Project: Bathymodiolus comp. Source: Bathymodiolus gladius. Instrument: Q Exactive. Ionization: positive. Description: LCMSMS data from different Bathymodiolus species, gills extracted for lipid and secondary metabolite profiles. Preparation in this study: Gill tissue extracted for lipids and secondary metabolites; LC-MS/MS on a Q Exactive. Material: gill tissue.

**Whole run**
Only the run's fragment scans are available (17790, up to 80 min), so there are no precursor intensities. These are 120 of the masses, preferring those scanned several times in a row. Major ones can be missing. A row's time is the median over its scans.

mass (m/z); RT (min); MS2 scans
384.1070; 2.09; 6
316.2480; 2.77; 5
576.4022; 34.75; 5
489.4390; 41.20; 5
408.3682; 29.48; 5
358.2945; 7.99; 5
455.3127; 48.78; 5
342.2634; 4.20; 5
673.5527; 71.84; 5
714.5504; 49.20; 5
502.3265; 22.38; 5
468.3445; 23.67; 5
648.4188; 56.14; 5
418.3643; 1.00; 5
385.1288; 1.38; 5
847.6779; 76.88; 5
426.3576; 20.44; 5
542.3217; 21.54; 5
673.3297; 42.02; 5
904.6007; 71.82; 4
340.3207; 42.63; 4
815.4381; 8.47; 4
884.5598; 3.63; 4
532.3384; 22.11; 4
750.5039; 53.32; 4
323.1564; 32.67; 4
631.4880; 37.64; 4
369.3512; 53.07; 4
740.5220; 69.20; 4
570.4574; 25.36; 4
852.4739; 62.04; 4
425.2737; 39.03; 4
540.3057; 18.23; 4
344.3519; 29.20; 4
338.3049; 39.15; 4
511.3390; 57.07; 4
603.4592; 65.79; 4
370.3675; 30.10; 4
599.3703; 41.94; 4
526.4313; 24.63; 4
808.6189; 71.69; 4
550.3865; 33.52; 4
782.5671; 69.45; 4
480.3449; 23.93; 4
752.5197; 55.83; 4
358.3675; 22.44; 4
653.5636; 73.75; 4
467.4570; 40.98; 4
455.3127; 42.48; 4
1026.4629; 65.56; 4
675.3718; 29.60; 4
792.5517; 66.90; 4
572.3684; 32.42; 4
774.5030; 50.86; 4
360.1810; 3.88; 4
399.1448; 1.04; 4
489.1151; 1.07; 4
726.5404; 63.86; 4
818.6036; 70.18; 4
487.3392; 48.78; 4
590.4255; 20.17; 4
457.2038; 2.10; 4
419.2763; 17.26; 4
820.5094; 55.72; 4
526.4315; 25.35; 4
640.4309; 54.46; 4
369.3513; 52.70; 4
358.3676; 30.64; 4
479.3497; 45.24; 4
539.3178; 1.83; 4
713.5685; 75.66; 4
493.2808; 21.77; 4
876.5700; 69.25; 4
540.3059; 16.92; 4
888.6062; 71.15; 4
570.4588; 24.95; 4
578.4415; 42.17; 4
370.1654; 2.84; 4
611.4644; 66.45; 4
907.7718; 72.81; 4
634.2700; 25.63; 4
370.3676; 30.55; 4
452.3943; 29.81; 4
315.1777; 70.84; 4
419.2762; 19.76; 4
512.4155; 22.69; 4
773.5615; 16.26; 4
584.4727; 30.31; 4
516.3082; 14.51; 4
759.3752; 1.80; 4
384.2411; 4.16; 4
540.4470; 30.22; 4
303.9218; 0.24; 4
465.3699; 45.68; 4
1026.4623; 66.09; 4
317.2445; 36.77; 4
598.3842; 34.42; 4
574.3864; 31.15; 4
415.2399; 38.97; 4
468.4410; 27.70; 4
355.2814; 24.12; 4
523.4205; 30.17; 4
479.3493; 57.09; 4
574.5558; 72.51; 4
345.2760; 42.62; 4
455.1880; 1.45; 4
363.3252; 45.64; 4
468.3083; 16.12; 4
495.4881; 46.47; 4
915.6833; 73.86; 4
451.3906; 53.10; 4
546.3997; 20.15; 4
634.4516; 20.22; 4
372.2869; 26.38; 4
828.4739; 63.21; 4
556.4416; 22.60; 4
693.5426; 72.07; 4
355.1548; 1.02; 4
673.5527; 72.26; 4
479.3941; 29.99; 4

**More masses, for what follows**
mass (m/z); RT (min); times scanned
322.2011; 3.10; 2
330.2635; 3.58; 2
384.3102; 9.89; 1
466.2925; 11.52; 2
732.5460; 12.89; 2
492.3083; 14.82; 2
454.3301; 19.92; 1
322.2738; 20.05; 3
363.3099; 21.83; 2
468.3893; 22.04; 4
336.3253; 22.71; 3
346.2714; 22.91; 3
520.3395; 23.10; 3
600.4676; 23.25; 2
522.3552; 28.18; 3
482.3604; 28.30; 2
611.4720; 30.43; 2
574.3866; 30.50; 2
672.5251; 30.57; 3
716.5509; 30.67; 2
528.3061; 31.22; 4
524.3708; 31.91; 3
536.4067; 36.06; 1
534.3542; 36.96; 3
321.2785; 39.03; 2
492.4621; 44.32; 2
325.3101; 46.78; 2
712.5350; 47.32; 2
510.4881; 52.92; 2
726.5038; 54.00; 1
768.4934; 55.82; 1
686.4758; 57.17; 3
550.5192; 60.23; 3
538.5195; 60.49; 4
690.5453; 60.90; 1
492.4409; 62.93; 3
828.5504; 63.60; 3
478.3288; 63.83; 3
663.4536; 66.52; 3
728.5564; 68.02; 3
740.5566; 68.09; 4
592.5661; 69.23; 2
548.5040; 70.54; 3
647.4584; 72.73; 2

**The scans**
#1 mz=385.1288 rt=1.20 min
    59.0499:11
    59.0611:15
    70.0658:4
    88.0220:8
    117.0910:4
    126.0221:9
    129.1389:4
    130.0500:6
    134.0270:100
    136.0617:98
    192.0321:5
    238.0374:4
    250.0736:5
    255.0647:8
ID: Formula C14H20N6O5S, ion [M+H]+. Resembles S-adenosylhomocysteine (Nc1ncnc2c1ncn2C1OC(CSCCC(N)C(=O)O)C(O)C1O) but not peak for peak; possibly an isomer.
Peak assignments:
  88.0220 C3H6NS+
  134.0270 C4H8NO2S+

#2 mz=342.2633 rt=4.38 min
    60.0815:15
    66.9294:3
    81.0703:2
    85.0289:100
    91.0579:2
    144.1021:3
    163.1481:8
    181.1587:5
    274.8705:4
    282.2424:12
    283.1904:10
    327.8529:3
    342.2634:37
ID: Level 3: CAR 12:1 | C19H35NO4 | [M+H]+.
Peak assignments:
  60.0815 C3H10N+
  85.0289 C4H5O2+
  163.1481 C12H19+ (C7H17NO4 lost)
  181.1587 C12H21O+ (C7H15NO3 lost)
  283.1904 C16H27O4+ (C3H9N lost)
  342.2634 C19H36NO4+ (precursor)

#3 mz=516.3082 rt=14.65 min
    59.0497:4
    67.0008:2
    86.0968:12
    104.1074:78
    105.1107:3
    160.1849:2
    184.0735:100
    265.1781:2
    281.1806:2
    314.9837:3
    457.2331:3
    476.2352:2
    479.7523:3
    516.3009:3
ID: Fragments are those of a lysophosphatidylcholine. Mass fits LPC 18:4, C26H46NO7P, as [M+H]+. Double-bond position and branching are not determined.
Peak assignments:
  86.0968 C5H12N+
  104.1074 C5H14NO+
  184.0735 C5H15NO4P+

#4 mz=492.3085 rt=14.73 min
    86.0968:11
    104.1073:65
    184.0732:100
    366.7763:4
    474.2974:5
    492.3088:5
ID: [M+H]+ of LPC 16:2, C24H46NO7P (rule-based lipid annotation). Double-bond position and branching are not determined.
Peak assignments:
  86.0968 C5H12N+
  104.1073 C5H14NO+
  184.0732 C5H15NO4P+
  492.3088 C24H47NO7P+ (precursor)

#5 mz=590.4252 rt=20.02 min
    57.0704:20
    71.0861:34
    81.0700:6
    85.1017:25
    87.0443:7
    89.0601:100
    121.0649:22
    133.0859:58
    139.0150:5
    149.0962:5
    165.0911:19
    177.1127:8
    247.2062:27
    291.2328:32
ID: [M+NH4]+ of C31H56O9; a weak lead is CCCCCCCCCc1ccc(OCCOCCOCCOCCOCCOCCOCCOCCO)cc1 or something close to it.
Structure candidates for C31H56O9 [M+NH4]+, most likely first:
  CCCCCCCCCc1ccc(OCCOCCOCCOCCOCCOCCOCCOCCO)cc1 42%
  CCCCCCC(C)(C)c1ccc(OCCOCCOCCOCCOCCOCCOCCOCCO)cc1 7%
  CCC(C)CCC(CC)c1ccc(OCCOCCOCCOCCOCCOCCOCCOCCO)cc1 3%
  not listed 48%
Peak assignments:
  57.0704 C4H9+
  71.0861 C5H11+
  81.0700 C6H9+
  85.1017 C6H13+
  87.0443 C4H7O2+
  121.0649 C8H9O+
  149.0962 C10H13O+
  165.0911 C10H13O2+
  247.2062 C17H27O+
  291.2328 C19H31O2+

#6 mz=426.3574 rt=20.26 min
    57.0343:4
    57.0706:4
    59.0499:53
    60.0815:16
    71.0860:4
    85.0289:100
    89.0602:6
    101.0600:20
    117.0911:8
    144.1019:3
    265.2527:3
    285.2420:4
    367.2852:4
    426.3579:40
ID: Fragments are those of a acylcarnitine. Mass fits CAR 18:1, C25H47NO4, as [M+H]+.
Peak assignments:
  57.0343 C3H5O+
  57.0706 C4H9+
  59.0499 C3H7O+
  60.0815 C3H10N+
  85.0289 C4H5O2+
  101.0600 C5H9O2+
  117.0911 C6H13O2+
  426.3579 C25H48NO4+ (precursor)

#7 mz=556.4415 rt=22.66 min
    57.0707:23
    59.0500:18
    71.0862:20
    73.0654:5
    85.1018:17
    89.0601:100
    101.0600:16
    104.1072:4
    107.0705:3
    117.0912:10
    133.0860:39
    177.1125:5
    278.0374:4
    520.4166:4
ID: Likely Octaethylene glycol monododecyl ether, CCCCCCCCCCCCOCCOCCOCCOCCOCCOCCOCCOCCO or a close isomer (C28H58O9, [M+NH4]+).
Peak assignments:
  57.0707 C4H9+
  59.0500 C3H7O+
  71.0862 C5H11+
  73.0654 C4H9O+
  85.1018 C6H13+
  89.0601 C4H9O2+
  101.0600 C5H9O2+
  117.0912 C6H13O2+
  133.0860 C6H13O3+
  177.1125 C8H17O4+

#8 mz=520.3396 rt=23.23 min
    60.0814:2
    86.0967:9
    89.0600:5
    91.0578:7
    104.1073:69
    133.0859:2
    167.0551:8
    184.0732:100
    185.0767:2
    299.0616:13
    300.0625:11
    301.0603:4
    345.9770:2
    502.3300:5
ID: Lipid: LPC 18:2 (C26H50NO7P, [M+H]+).
Peak assignments:
  86.0967 C5H12N+
  104.1073 C5H14NO+
  184.0732 C5H15NO4P+
  502.3300 C26H49NO6P+ (H2O lost)

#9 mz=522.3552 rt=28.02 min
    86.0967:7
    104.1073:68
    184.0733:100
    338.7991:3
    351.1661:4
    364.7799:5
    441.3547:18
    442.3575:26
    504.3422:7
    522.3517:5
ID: Fragments are those of a lysophosphatidylcholine. Mass fits LPC 18:1, C26H52NO7P, as [M+H]+.
Peak assignments:
  86.0967 C5H12N+
  104.1073 C5H14NO+
  184.0733 C5H15NO4P+
  522.3517 C26H53NO7P+ (precursor)

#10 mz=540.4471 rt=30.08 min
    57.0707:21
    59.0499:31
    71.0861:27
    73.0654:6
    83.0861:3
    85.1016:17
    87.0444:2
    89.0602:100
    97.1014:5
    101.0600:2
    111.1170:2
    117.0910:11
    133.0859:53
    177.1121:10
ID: [M+NH4]+ of C28H58O8; a weak lead is CCCCCCCCCCCCCCOCCOCCOCCOCCOCCOCCOCCO or something close to it.
Structure candidates for C28H58O8 [M+NH4]+, most likely first:
  CCCCCCCCCCCCCCOCCOCCOCCOCCOCCOCCOCCO 29%
  CCCCCCCCCCCCOCC(C)OCC(C)OCCOCCOCCOCCOCCO 17%
  CCCCCCCCCCCCCOCC(C)OCCOCCOCCOCCOCCOCCO 10%
  not listed 44%
Peak assignments:
  57.0707 C4H9+
  59.0499 C3H7O+
  71.0861 C5H11+
  73.0654 C4H9O+
  85.1016 C6H13+
  97.1014 C7H13+
  117.0910 C6H13O2+

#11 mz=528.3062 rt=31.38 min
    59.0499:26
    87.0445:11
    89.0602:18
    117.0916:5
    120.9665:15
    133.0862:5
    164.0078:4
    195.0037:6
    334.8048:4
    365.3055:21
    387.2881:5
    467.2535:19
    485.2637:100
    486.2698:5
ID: Tentatively the lipid LPE 20:2 (C25H48NO7P, [M+Na]+).
Peak assignments:
  59.0499 C3H7O+
  87.0445 C4H7O2+
  117.0916 C6H13O2+
  164.0078 C2H8NNaO4P+
  195.0037 C3H9NaO6P+
  365.3055 C23H41O3+ (C2H7NNaO4P lost)
  387.2881 C23H40NaO3+ (C2H8NO4P lost)
  467.2535 C23H41NaO6P+ (C2H7NO lost)
  485.2637 C23H43NaO7P+ (C2H5N lost)

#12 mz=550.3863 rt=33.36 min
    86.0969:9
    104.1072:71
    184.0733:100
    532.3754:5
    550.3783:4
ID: Level 3: LPC 20:1 | C28H56NO7P | [M+H]+.
Peak assignments:
  86.0969 C5H12N+
  104.1072 C5H14NO+
  184.0733 C5H15NO4P+

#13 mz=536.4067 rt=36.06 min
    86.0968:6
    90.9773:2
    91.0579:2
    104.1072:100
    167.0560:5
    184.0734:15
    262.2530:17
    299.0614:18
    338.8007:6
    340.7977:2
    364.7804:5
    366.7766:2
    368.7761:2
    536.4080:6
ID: [M+H]+ of LPC O-20:1, C28H58NO6P.
Peak assignments:
  86.0968 C5H12N+
  104.1072 C5H14NO+
  184.0734 C5H15NO4P+
  262.2530 C18H32N+
  536.4080 C28H59NO6P+ (precursor)

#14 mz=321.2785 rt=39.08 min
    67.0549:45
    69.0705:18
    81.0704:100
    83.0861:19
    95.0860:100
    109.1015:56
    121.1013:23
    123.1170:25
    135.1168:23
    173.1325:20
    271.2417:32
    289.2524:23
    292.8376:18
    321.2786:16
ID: Tentatively the lipid FA 20:2;O methyl ester (C21H38O3, [M+H-H2O]+).
Peak assignments:
  67.0549 C5H7+
  69.0705 C5H9+
  81.0704 C6H9+
  83.0861 C6H11+
  95.0860 C7H11+
  109.1015 C8H13+
  121.1013 C9H13+
  123.1170 C9H15+ (C12H22O2 lost)
  135.1168 C10H15+ (C11H22O2 lost)
  173.1325 C13H17+
  289.2524 C20H33O+ (CH4O lost)
  321.2786 C21H37O2+ (precursor)

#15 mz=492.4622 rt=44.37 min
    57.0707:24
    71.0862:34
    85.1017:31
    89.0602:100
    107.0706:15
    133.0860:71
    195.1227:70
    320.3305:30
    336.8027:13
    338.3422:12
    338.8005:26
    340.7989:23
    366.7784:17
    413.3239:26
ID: [M+NH4]+ of C28H58O5; a weak lead is 2-[2-[2-(2-icosoxyethoxy)ethoxy]ethoxy]ethanol, CCCCCCCCCCCCCCCCCCCCOCCOCCOCCOCCO or something close to it.
Structure candidates for C28H58O5 [M+NH4]+, most likely first:
  2-[2-[2-(2-icosoxyethoxy)ethoxy]ethoxy]ethanol, CCCCCCCCCCCCCCCCCCCCOCCOCCOCCOCCO 35%
  not listed 65%
Peak assignments:
  57.0707 C4H9+
  71.0862 C5H11+
  85.1017 C6H13+
  107.0706 C4H11O3+
  195.1227 C8H19O5+

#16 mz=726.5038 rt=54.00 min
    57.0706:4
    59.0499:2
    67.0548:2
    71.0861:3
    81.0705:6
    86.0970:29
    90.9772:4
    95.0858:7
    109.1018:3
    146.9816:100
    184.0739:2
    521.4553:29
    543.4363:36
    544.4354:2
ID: [M+Na]+ of PC 30:1, C38H74NO8P.
Peak assignments:
  81.0705 C6H9+
  86.0970 C5H12N+
  95.0858 C7H11+
  146.9816 C2H5NaO4P+
  521.4553 C31H62NaO4+

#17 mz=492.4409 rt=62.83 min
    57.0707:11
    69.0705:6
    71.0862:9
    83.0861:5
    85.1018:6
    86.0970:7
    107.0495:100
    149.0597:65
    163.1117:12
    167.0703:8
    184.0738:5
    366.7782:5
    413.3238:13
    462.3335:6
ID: [M+NH4]+ of C31H54O3; a weak lead is octadecyl 3-(3-tert-butyl-4-hydroxyphenyl)propanoate, CCCCCCCCCCCCCCCCCCOC(=O)CCc1ccc(O)c(C(C)(C)C)c1 or something close to it.
Structure candidates for C31H54O3 [M+NH4]+, most likely first:
  octadecyl 3-(3-tert-butyl-4-hydroxyphenyl)propanoate, CCCCCCCCCCCCCCCCCCOC(=O)CCc1ccc(O)c(C(C)(C)C)c1 28%
  tetradecyl 3-(3,5-ditert-butyl-4-hydroxyphenyl)propanoate, CCCCCCCCCCCCCCOC(=O)CCc1cc(C(C)(C)C)c(O)c(C(C)(C)C)c1 3%
  not listed 69%
Peak assignments:
  57.0707 C4H9+
  69.0705 C5H9+
  71.0862 C5H11+
  83.0861 C6H11+
  85.1018 C6H13+
  107.0495 C7H7O+
  149.0597 C9H9O2+
  163.1117 C11H15O+
  167.0703 C9H11O3+

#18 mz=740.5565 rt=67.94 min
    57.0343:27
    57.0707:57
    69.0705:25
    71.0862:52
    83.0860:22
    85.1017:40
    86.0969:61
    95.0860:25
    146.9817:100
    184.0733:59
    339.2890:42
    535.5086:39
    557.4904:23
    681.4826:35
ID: Probably PC O-32:1, C40H80NO7P, as [M+Na]+.
Peak assignments:
  57.0343 C3H5O+
  57.0707 C4H9+
  69.0705 C5H9+
  71.0862 C5H11+
  83.0860 C6H11+
  85.1017 C6H13+
  86.0969 C5H12N+
  95.0860 C7H11+
  146.9817 C2H5NaO4P+
  339.2890 C19H40NaO3+
  557.4904 C35H66NaO3+ (C5H14NO4P lost)
  681.4826 C37H71NaO7P+ (C3H9N lost)

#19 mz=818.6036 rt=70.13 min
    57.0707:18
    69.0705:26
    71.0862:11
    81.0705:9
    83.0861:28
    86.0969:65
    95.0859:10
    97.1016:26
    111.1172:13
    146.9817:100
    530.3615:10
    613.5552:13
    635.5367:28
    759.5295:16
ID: Probably PC O-38:4, C46H86NO7P, as [M+Na]+.
Peak assignments:
  57.0707 C4H9+
  69.0705 C5H9+
  71.0862 C5H11+
  81.0705 C6H9+
  83.0861 C6H11+
  86.0969 C5H12N+
  95.0859 C7H11+
  97.1016 C7H13+
  111.1172 C8H15+
  146.9817 C2H5NaO4P+
  530.3615 C28H53NO6P+
  759.5295 C43H77NaO7P+ (C3H9N lost)

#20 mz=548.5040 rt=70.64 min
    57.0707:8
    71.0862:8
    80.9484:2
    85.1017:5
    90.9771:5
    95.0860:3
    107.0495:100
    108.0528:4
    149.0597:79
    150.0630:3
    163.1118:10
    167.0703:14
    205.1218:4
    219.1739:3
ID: Likely Irganox 1076, CCCCCCCCCCCCCCCCCCOC(=O)CCc1cc(C(C)(C)C)c(O)c(C(C)(C)C)c1 or a close isomer (C35H62O3, [M+NH4]+).
Peak assignments:
  57.0707 C4H9+
  71.0862 C5H11+
  85.1017 C6H13+
  107.0495 C7H7O+
  149.0597 C9H9O2+
  163.1118 C11H15O+
  167.0703 C9H11O3+

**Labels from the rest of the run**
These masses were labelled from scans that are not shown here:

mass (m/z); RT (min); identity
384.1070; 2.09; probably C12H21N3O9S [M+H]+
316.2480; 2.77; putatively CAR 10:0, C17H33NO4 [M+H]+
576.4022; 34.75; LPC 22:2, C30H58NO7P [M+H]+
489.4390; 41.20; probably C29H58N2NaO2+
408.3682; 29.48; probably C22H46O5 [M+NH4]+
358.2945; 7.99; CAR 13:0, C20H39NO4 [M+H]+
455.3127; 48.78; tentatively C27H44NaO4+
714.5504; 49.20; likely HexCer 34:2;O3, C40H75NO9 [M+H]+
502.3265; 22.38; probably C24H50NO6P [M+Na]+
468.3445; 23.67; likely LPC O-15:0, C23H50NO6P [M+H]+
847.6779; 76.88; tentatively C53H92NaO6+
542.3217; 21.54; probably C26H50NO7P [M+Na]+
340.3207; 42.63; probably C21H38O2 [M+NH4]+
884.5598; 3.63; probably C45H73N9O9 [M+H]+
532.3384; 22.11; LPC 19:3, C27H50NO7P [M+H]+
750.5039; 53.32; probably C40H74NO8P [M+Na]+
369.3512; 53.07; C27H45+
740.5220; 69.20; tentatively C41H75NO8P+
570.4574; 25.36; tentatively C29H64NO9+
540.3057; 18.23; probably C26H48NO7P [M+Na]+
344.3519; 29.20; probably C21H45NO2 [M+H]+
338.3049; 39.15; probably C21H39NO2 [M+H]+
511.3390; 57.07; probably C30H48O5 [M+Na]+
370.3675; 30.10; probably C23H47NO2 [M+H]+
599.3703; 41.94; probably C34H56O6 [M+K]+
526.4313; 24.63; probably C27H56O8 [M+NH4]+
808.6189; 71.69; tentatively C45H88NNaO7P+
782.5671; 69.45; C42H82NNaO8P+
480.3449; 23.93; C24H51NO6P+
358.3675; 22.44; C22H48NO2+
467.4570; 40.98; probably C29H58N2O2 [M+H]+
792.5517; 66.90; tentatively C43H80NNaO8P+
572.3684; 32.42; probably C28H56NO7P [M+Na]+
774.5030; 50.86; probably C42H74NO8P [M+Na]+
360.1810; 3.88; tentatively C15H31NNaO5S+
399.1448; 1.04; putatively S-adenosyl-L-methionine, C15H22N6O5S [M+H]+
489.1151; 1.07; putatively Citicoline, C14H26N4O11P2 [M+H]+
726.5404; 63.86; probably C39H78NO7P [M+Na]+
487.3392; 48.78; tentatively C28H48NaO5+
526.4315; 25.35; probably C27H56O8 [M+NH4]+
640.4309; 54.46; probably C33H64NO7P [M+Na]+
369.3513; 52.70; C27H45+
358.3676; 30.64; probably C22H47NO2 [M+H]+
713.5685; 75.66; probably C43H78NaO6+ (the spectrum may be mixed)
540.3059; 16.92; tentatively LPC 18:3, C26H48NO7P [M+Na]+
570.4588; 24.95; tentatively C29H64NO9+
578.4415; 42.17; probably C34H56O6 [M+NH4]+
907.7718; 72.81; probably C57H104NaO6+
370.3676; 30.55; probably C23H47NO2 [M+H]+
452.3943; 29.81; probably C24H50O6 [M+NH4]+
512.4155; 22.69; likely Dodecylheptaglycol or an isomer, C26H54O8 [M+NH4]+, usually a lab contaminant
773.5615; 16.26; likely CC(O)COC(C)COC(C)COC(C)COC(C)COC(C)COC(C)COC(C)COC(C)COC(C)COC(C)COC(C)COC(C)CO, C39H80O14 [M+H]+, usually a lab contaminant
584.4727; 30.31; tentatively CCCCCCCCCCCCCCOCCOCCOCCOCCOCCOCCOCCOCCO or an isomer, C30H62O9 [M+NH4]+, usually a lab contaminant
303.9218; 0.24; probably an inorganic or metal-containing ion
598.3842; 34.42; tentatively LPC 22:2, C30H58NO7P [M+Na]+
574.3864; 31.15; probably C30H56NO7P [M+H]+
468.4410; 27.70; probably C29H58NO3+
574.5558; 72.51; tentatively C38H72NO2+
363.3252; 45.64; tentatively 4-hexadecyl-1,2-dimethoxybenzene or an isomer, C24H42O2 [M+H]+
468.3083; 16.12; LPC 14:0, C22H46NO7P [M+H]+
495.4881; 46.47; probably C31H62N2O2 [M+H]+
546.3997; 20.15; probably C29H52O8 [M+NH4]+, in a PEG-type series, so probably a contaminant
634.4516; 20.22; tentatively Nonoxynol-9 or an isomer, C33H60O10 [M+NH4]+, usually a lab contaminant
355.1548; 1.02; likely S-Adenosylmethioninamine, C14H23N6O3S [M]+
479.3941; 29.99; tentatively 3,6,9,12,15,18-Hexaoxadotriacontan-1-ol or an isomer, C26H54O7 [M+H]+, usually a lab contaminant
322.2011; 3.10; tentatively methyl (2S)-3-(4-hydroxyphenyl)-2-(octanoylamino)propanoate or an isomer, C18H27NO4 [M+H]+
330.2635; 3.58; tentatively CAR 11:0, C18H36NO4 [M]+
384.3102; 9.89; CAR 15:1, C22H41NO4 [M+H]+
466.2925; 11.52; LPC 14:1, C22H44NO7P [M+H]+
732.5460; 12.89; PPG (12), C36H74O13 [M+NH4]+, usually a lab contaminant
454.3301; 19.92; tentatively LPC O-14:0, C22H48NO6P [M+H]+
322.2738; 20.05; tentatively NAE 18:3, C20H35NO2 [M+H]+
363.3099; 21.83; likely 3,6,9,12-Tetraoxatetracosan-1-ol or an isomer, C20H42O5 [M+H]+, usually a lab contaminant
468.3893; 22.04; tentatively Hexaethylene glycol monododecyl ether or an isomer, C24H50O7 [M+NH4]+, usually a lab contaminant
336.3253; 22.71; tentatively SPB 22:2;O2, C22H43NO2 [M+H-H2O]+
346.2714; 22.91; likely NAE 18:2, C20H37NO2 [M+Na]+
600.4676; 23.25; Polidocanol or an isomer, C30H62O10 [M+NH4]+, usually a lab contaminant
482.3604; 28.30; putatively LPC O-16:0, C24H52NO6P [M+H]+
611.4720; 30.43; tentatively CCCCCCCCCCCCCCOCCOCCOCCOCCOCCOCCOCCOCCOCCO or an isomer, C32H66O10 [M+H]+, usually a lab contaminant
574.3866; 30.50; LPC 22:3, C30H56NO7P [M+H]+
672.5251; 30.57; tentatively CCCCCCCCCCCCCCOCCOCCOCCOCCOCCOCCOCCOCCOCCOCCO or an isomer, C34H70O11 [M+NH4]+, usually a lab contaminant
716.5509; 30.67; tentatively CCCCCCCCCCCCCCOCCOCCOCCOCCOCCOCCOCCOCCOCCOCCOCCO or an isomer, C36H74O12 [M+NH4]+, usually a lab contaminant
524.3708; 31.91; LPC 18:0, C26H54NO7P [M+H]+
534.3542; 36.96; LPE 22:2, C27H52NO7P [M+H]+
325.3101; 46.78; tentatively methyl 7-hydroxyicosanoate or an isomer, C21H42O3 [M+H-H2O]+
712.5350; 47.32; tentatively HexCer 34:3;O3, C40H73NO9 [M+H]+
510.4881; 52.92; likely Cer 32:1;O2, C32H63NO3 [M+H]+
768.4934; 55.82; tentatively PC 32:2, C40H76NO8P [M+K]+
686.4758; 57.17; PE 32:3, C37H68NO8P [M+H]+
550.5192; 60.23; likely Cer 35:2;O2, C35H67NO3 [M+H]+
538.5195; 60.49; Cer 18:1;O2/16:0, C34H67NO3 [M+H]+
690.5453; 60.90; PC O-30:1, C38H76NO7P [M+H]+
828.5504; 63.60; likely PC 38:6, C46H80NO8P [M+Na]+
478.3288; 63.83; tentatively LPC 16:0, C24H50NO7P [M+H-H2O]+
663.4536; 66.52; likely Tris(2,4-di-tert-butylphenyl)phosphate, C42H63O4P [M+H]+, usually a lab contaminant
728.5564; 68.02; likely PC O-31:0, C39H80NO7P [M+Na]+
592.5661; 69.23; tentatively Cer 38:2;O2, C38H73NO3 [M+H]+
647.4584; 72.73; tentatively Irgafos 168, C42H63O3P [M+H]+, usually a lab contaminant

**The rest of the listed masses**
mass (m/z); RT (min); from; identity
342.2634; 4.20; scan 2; CAR 12:1, C19H35NO4 [M+H]+
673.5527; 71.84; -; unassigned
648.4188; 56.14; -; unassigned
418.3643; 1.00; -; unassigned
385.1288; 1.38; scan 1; tentatively S-adenosylhomocysteine or an isomer, C14H20N6O5S [M+H]+
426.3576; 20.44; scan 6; CAR 18:1, C25H47NO4 [M+H]+
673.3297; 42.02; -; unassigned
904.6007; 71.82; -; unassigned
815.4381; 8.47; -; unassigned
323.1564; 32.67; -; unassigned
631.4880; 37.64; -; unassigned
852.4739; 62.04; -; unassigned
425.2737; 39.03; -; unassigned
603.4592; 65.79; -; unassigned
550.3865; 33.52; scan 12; LPC 20:1, C28H56NO7P [M+H]+
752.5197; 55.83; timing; probably [M+Na]+ of the molecule that gives 768.4934 (tentatively PC 32:2)
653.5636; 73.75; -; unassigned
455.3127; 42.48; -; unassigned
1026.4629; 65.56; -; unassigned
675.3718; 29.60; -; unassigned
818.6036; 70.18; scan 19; likely PC O-38:4, C46H86NO7P [M+Na]+
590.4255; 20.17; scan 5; tentatively CCCCCCCCCc1ccc(OCCOCCOCCOCCOCCOCCOCCOCCO)cc1 or an isomer, C31H56O9 [M+NH4]+, usually a lab contaminant
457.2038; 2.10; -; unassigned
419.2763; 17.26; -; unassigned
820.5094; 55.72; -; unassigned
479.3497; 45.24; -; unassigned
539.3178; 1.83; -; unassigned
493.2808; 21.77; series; probably an ethoxylated polymer, one of a series 44.026 Da apart in neutral mass
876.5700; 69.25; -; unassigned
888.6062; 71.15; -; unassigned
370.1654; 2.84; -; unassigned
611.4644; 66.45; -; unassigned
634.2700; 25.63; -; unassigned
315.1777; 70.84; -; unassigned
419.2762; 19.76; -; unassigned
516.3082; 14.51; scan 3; LPC 18:4, C26H46NO7P [M+H]+
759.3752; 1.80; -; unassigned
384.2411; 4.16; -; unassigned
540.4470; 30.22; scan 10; tentatively CCCCCCCCCCCCCCOCCOCCOCCOCCOCCOCCOCCO or an isomer, C28H58O8 [M+NH4]+, usually a lab contaminant
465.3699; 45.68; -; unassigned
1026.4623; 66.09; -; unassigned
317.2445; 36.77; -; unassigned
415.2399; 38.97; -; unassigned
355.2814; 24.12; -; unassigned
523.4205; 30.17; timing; probably [M+H]+ of the molecule that gives 540.4470 (tentatively CCCCCCCCCCCCCCOCCOCCOCCOCCOCCOCCOCCO or an isomer), usually a lab contaminant
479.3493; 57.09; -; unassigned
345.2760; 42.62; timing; probably [M+Na]+ of the molecule that gives 340.3207 (C21H38O2)
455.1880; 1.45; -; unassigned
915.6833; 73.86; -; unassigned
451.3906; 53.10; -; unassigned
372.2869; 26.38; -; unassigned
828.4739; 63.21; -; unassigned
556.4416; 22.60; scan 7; likely Octaethylene glycol monododecyl ether or an isomer, C28H58O9 [M+NH4]+, usually a lab contaminant
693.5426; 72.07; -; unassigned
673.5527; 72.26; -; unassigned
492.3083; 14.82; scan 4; LPC 16:2, C24H46NO7P [M+H]+
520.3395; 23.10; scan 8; LPC 18:2, C26H50NO7P [M+H]+
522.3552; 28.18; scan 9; LPC 18:1, C26H52NO7P [M+H]+
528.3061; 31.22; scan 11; tentatively LPE 20:2, C25H48NO7P [M+Na]+
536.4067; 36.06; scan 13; LPC O-20:1, C28H58NO6P [M+H]+
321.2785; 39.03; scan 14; tentatively FA 20:2;O methyl ester, C21H38O3 [M+H-H2O]+
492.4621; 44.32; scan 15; tentatively 2-[2-[2-(2-icosoxyethoxy)ethoxy]ethoxy]ethanol or an isomer, C28H58O5 [M+NH4]+, usually a lab contaminant
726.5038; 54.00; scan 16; PC 30:1, C38H74NO8P [M+Na]+
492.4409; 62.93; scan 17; tentatively octadecyl 3-(3-tert-butyl-4-hydroxyphenyl)propanoate or an isomer, C31H54O3 [M+NH4]+, usually a lab contaminant
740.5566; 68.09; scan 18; likely PC O-32:1, C40H80NO7P [M+Na]+
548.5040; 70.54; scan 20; likely Irganox 1076 or an isomer, C35H62O3 [M+NH4]+, usually a lab contaminant

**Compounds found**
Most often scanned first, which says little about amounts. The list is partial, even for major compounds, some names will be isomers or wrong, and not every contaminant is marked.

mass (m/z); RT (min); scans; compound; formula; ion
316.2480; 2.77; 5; putatively CAR 10:0; C17H33NO4; [M+H]+
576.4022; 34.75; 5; LPC 22:2; C30H58NO7P; [M+H]+
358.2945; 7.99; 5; CAR 13:0; C20H39NO4; [M+H]+
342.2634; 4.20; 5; CAR 12:1; C19H35NO4; [M+H]+
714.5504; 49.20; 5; likely HexCer 34:2;O3; C40H75NO9; [M+H]+
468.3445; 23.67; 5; likely LPC O-15:0; C23H50NO6P; [M+H]+
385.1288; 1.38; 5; tentatively S-adenosylhomocysteine or an isomer; C14H20N6O5S; [M+H]+
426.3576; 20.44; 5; CAR 18:1; C25H47NO4; [M+H]+
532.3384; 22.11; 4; LPC 19:3; C27H50NO7P; [M+H]+
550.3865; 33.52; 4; LPC 20:1; C28H56NO7P; [M+H]+
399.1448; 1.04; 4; putatively S-adenosyl-L-methionine; C15H22N6O5S; [M+H]+
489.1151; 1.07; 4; putatively Citicoline; C14H26N4O11P2; [M+H]+
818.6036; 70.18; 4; likely PC O-38:4; C46H86NO7P; [M+Na]+
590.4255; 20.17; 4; tentatively CCCCCCCCCc1ccc(OCCOCCOCCOCCOCCOCCOCCOCCO)cc1 or an isomer, usually a lab contaminant; C31H56O9; [M+NH4]+
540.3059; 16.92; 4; tentatively LPC 18:3; C26H48NO7P; [M+Na]+
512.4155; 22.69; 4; likely Dodecylheptaglycol or an isomer, usually a lab contaminant; C26H54O8; [M+NH4]+
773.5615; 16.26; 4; likely CC(O)COC(C)COC(C)COC(C)COC(C)COC(C)COC(C)COC(C)COC(C)COC(C)COC(C)COC(C)COC(C)CO, usually a lab contaminant; C39H80O14; [M+H]+
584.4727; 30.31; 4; tentatively CCCCCCCCCCCCCCOCCOCCOCCOCCOCCOCCOCCOCCO or an isomer, usually a lab contaminant; C30H62O9; [M+NH4]+
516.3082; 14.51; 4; LPC 18:4; C26H46NO7P; [M+H]+
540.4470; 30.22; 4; tentatively CCCCCCCCCCCCCCOCCOCCOCCOCCOCCOCCOCCO or an isomer, usually a lab contaminant; C28H58O8; [M+NH4]+
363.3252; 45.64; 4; tentatively 4-hexadecyl-1,2-dimethoxybenzene or an isomer; C24H42O2; [M+H]+
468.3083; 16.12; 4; LPC 14:0; C22H46NO7P; [M+H]+
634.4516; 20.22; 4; tentatively Nonoxynol-9 or an isomer, usually a lab contaminant; C33H60O10; [M+NH4]+
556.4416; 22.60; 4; likely Octaethylene glycol monododecyl ether or an isomer, usually a lab contaminant; C28H58O9; [M+NH4]+
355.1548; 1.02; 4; likely S-Adenosylmethioninamine; C14H23N6O3S; [M]+
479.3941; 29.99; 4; tentatively 3,6,9,12,15,18-Hexaoxadotriacontan-1-ol or an isomer, usually a lab contaminant; C26H54O7; [M+H]+
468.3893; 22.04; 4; tentatively Hexaethylene glycol monododecyl ether or an isomer, usually a lab contaminant; C24H50O7; [M+NH4]+
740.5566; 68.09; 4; likely PC O-32:1; C40H80NO7P; [M+Na]+
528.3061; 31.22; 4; tentatively LPE 20:2; C25H48NO7P; [M+Na]+
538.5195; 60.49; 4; Cer 18:1;O2/16:0; C34H67NO3; [M+H]+
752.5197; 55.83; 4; tentatively PC 32:2; C40H76NO8P; probably [M+Na]+
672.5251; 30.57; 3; tentatively CCCCCCCCCCCCCCOCCOCCOCCOCCOCCOCCOCCOCCOCCOCCO or an isomer, usually a lab contaminant; C34H70O11; [M+NH4]+
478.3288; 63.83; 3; tentatively LPC 16:0; C24H50NO7P; [M+H-H2O]+
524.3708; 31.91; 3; LPC 18:0; C26H54NO7P; [M+H]+
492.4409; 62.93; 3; tentatively octadecyl 3-(3-tert-butyl-4-hydroxyphenyl)propanoate or an isomer, usually a lab contaminant; C31H54O3; [M+NH4]+
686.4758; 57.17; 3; PE 32:3; C37H68NO8P; [M+H]+
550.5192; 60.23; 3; likely Cer 35:2;O2; C35H67NO3; [M+H]+
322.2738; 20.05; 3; tentatively NAE 18:3; C20H35NO2; [M+H]+
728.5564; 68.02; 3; likely PC O-31:0; C39H80NO7P; [M+Na]+
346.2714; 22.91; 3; likely NAE 18:2; C20H37NO2; [M+Na]+
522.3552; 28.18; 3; LPC 18:1; C26H52NO7P; [M+H]+
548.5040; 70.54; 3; likely Irganox 1076 or an isomer, usually a lab contaminant; C35H62O3; [M+NH4]+
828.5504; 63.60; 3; likely PC 38:6; C46H80NO8P; [M+Na]+
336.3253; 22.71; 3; tentatively SPB 22:2;O2; C22H43NO2; [M+H-H2O]+
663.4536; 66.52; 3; likely Tris(2,4-di-tert-butylphenyl)phosphate, usually a lab contaminant; C42H63O4P; [M+H]+
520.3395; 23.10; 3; LPC 18:2; C26H50NO7P; [M+H]+
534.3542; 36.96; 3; LPE 22:2; C27H52NO7P; [M+H]+
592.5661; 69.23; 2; tentatively Cer 38:2;O2; C38H73NO3; [M+H]+
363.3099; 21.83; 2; likely 3,6,9,12-Tetraoxatetracosan-1-ol or an isomer, usually a lab contaminant; C20H42O5; [M+H]+
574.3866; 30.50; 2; LPC 22:3; C30H56NO7P; [M+H]+
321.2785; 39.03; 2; tentatively FA 20:2;O methyl ester; C21H38O3; [M+H-H2O]+
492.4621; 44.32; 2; tentatively 2-[2-[2-(2-icosoxyethoxy)ethoxy]ethoxy]ethanol or an isomer, usually a lab contaminant; C28H58O5; [M+NH4]+
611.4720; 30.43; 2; tentatively CCCCCCCCCCCCCCOCCOCCOCCOCCOCCOCCOCCOCCOCCO or an isomer, usually a lab contaminant; C32H66O10; [M+H]+
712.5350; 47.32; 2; tentatively HexCer 34:3;O3; C40H73NO9; [M+H]+
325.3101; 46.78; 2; tentatively methyl 7-hydroxyicosanoate or an isomer; C21H42O3; [M+H-H2O]+
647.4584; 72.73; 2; tentatively Irgafos 168, usually a lab contaminant; C42H63O3P; [M+H]+
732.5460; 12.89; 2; PPG (12), usually a lab contaminant; C36H74O13; [M+NH4]+
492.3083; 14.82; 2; LPC 16:2; C24H46NO7P; [M+H]+
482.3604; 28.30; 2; putatively LPC O-16:0; C24H52NO6P; [M+H]+
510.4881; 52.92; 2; likely Cer 32:1;O2; C32H63NO3; [M+H]+
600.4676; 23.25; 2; Polidocanol or an isomer, usually a lab contaminant; C30H62O10; [M+NH4]+
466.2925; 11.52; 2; LPC 14:1; C22H44NO7P; [M+H]+
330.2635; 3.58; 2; tentatively CAR 11:0; C18H36NO4; [M]+
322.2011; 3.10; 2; tentatively methyl (2S)-3-(4-hydroxyphenyl)-2-(octanoylamino)propanoate or an isomer; C18H27NO4; [M+H]+
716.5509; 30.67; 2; tentatively CCCCCCCCCCCCCCOCCOCCOCCOCCOCCOCCOCCOCCOCCOCCOCCO or an isomer, usually a lab contaminant; C36H74O12; [M+NH4]+
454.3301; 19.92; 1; tentatively LPC O-14:0; C22H48NO6P; [M+H]+
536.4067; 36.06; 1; LPC O-20:1; C28H58NO6P; [M+H]+
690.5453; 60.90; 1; PC O-30:1; C38H76NO7P; [M+H]+
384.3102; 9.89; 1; CAR 15:1; C22H41NO4; [M+H]+
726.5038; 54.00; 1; PC 30:1; C38H74NO8P; [M+Na]+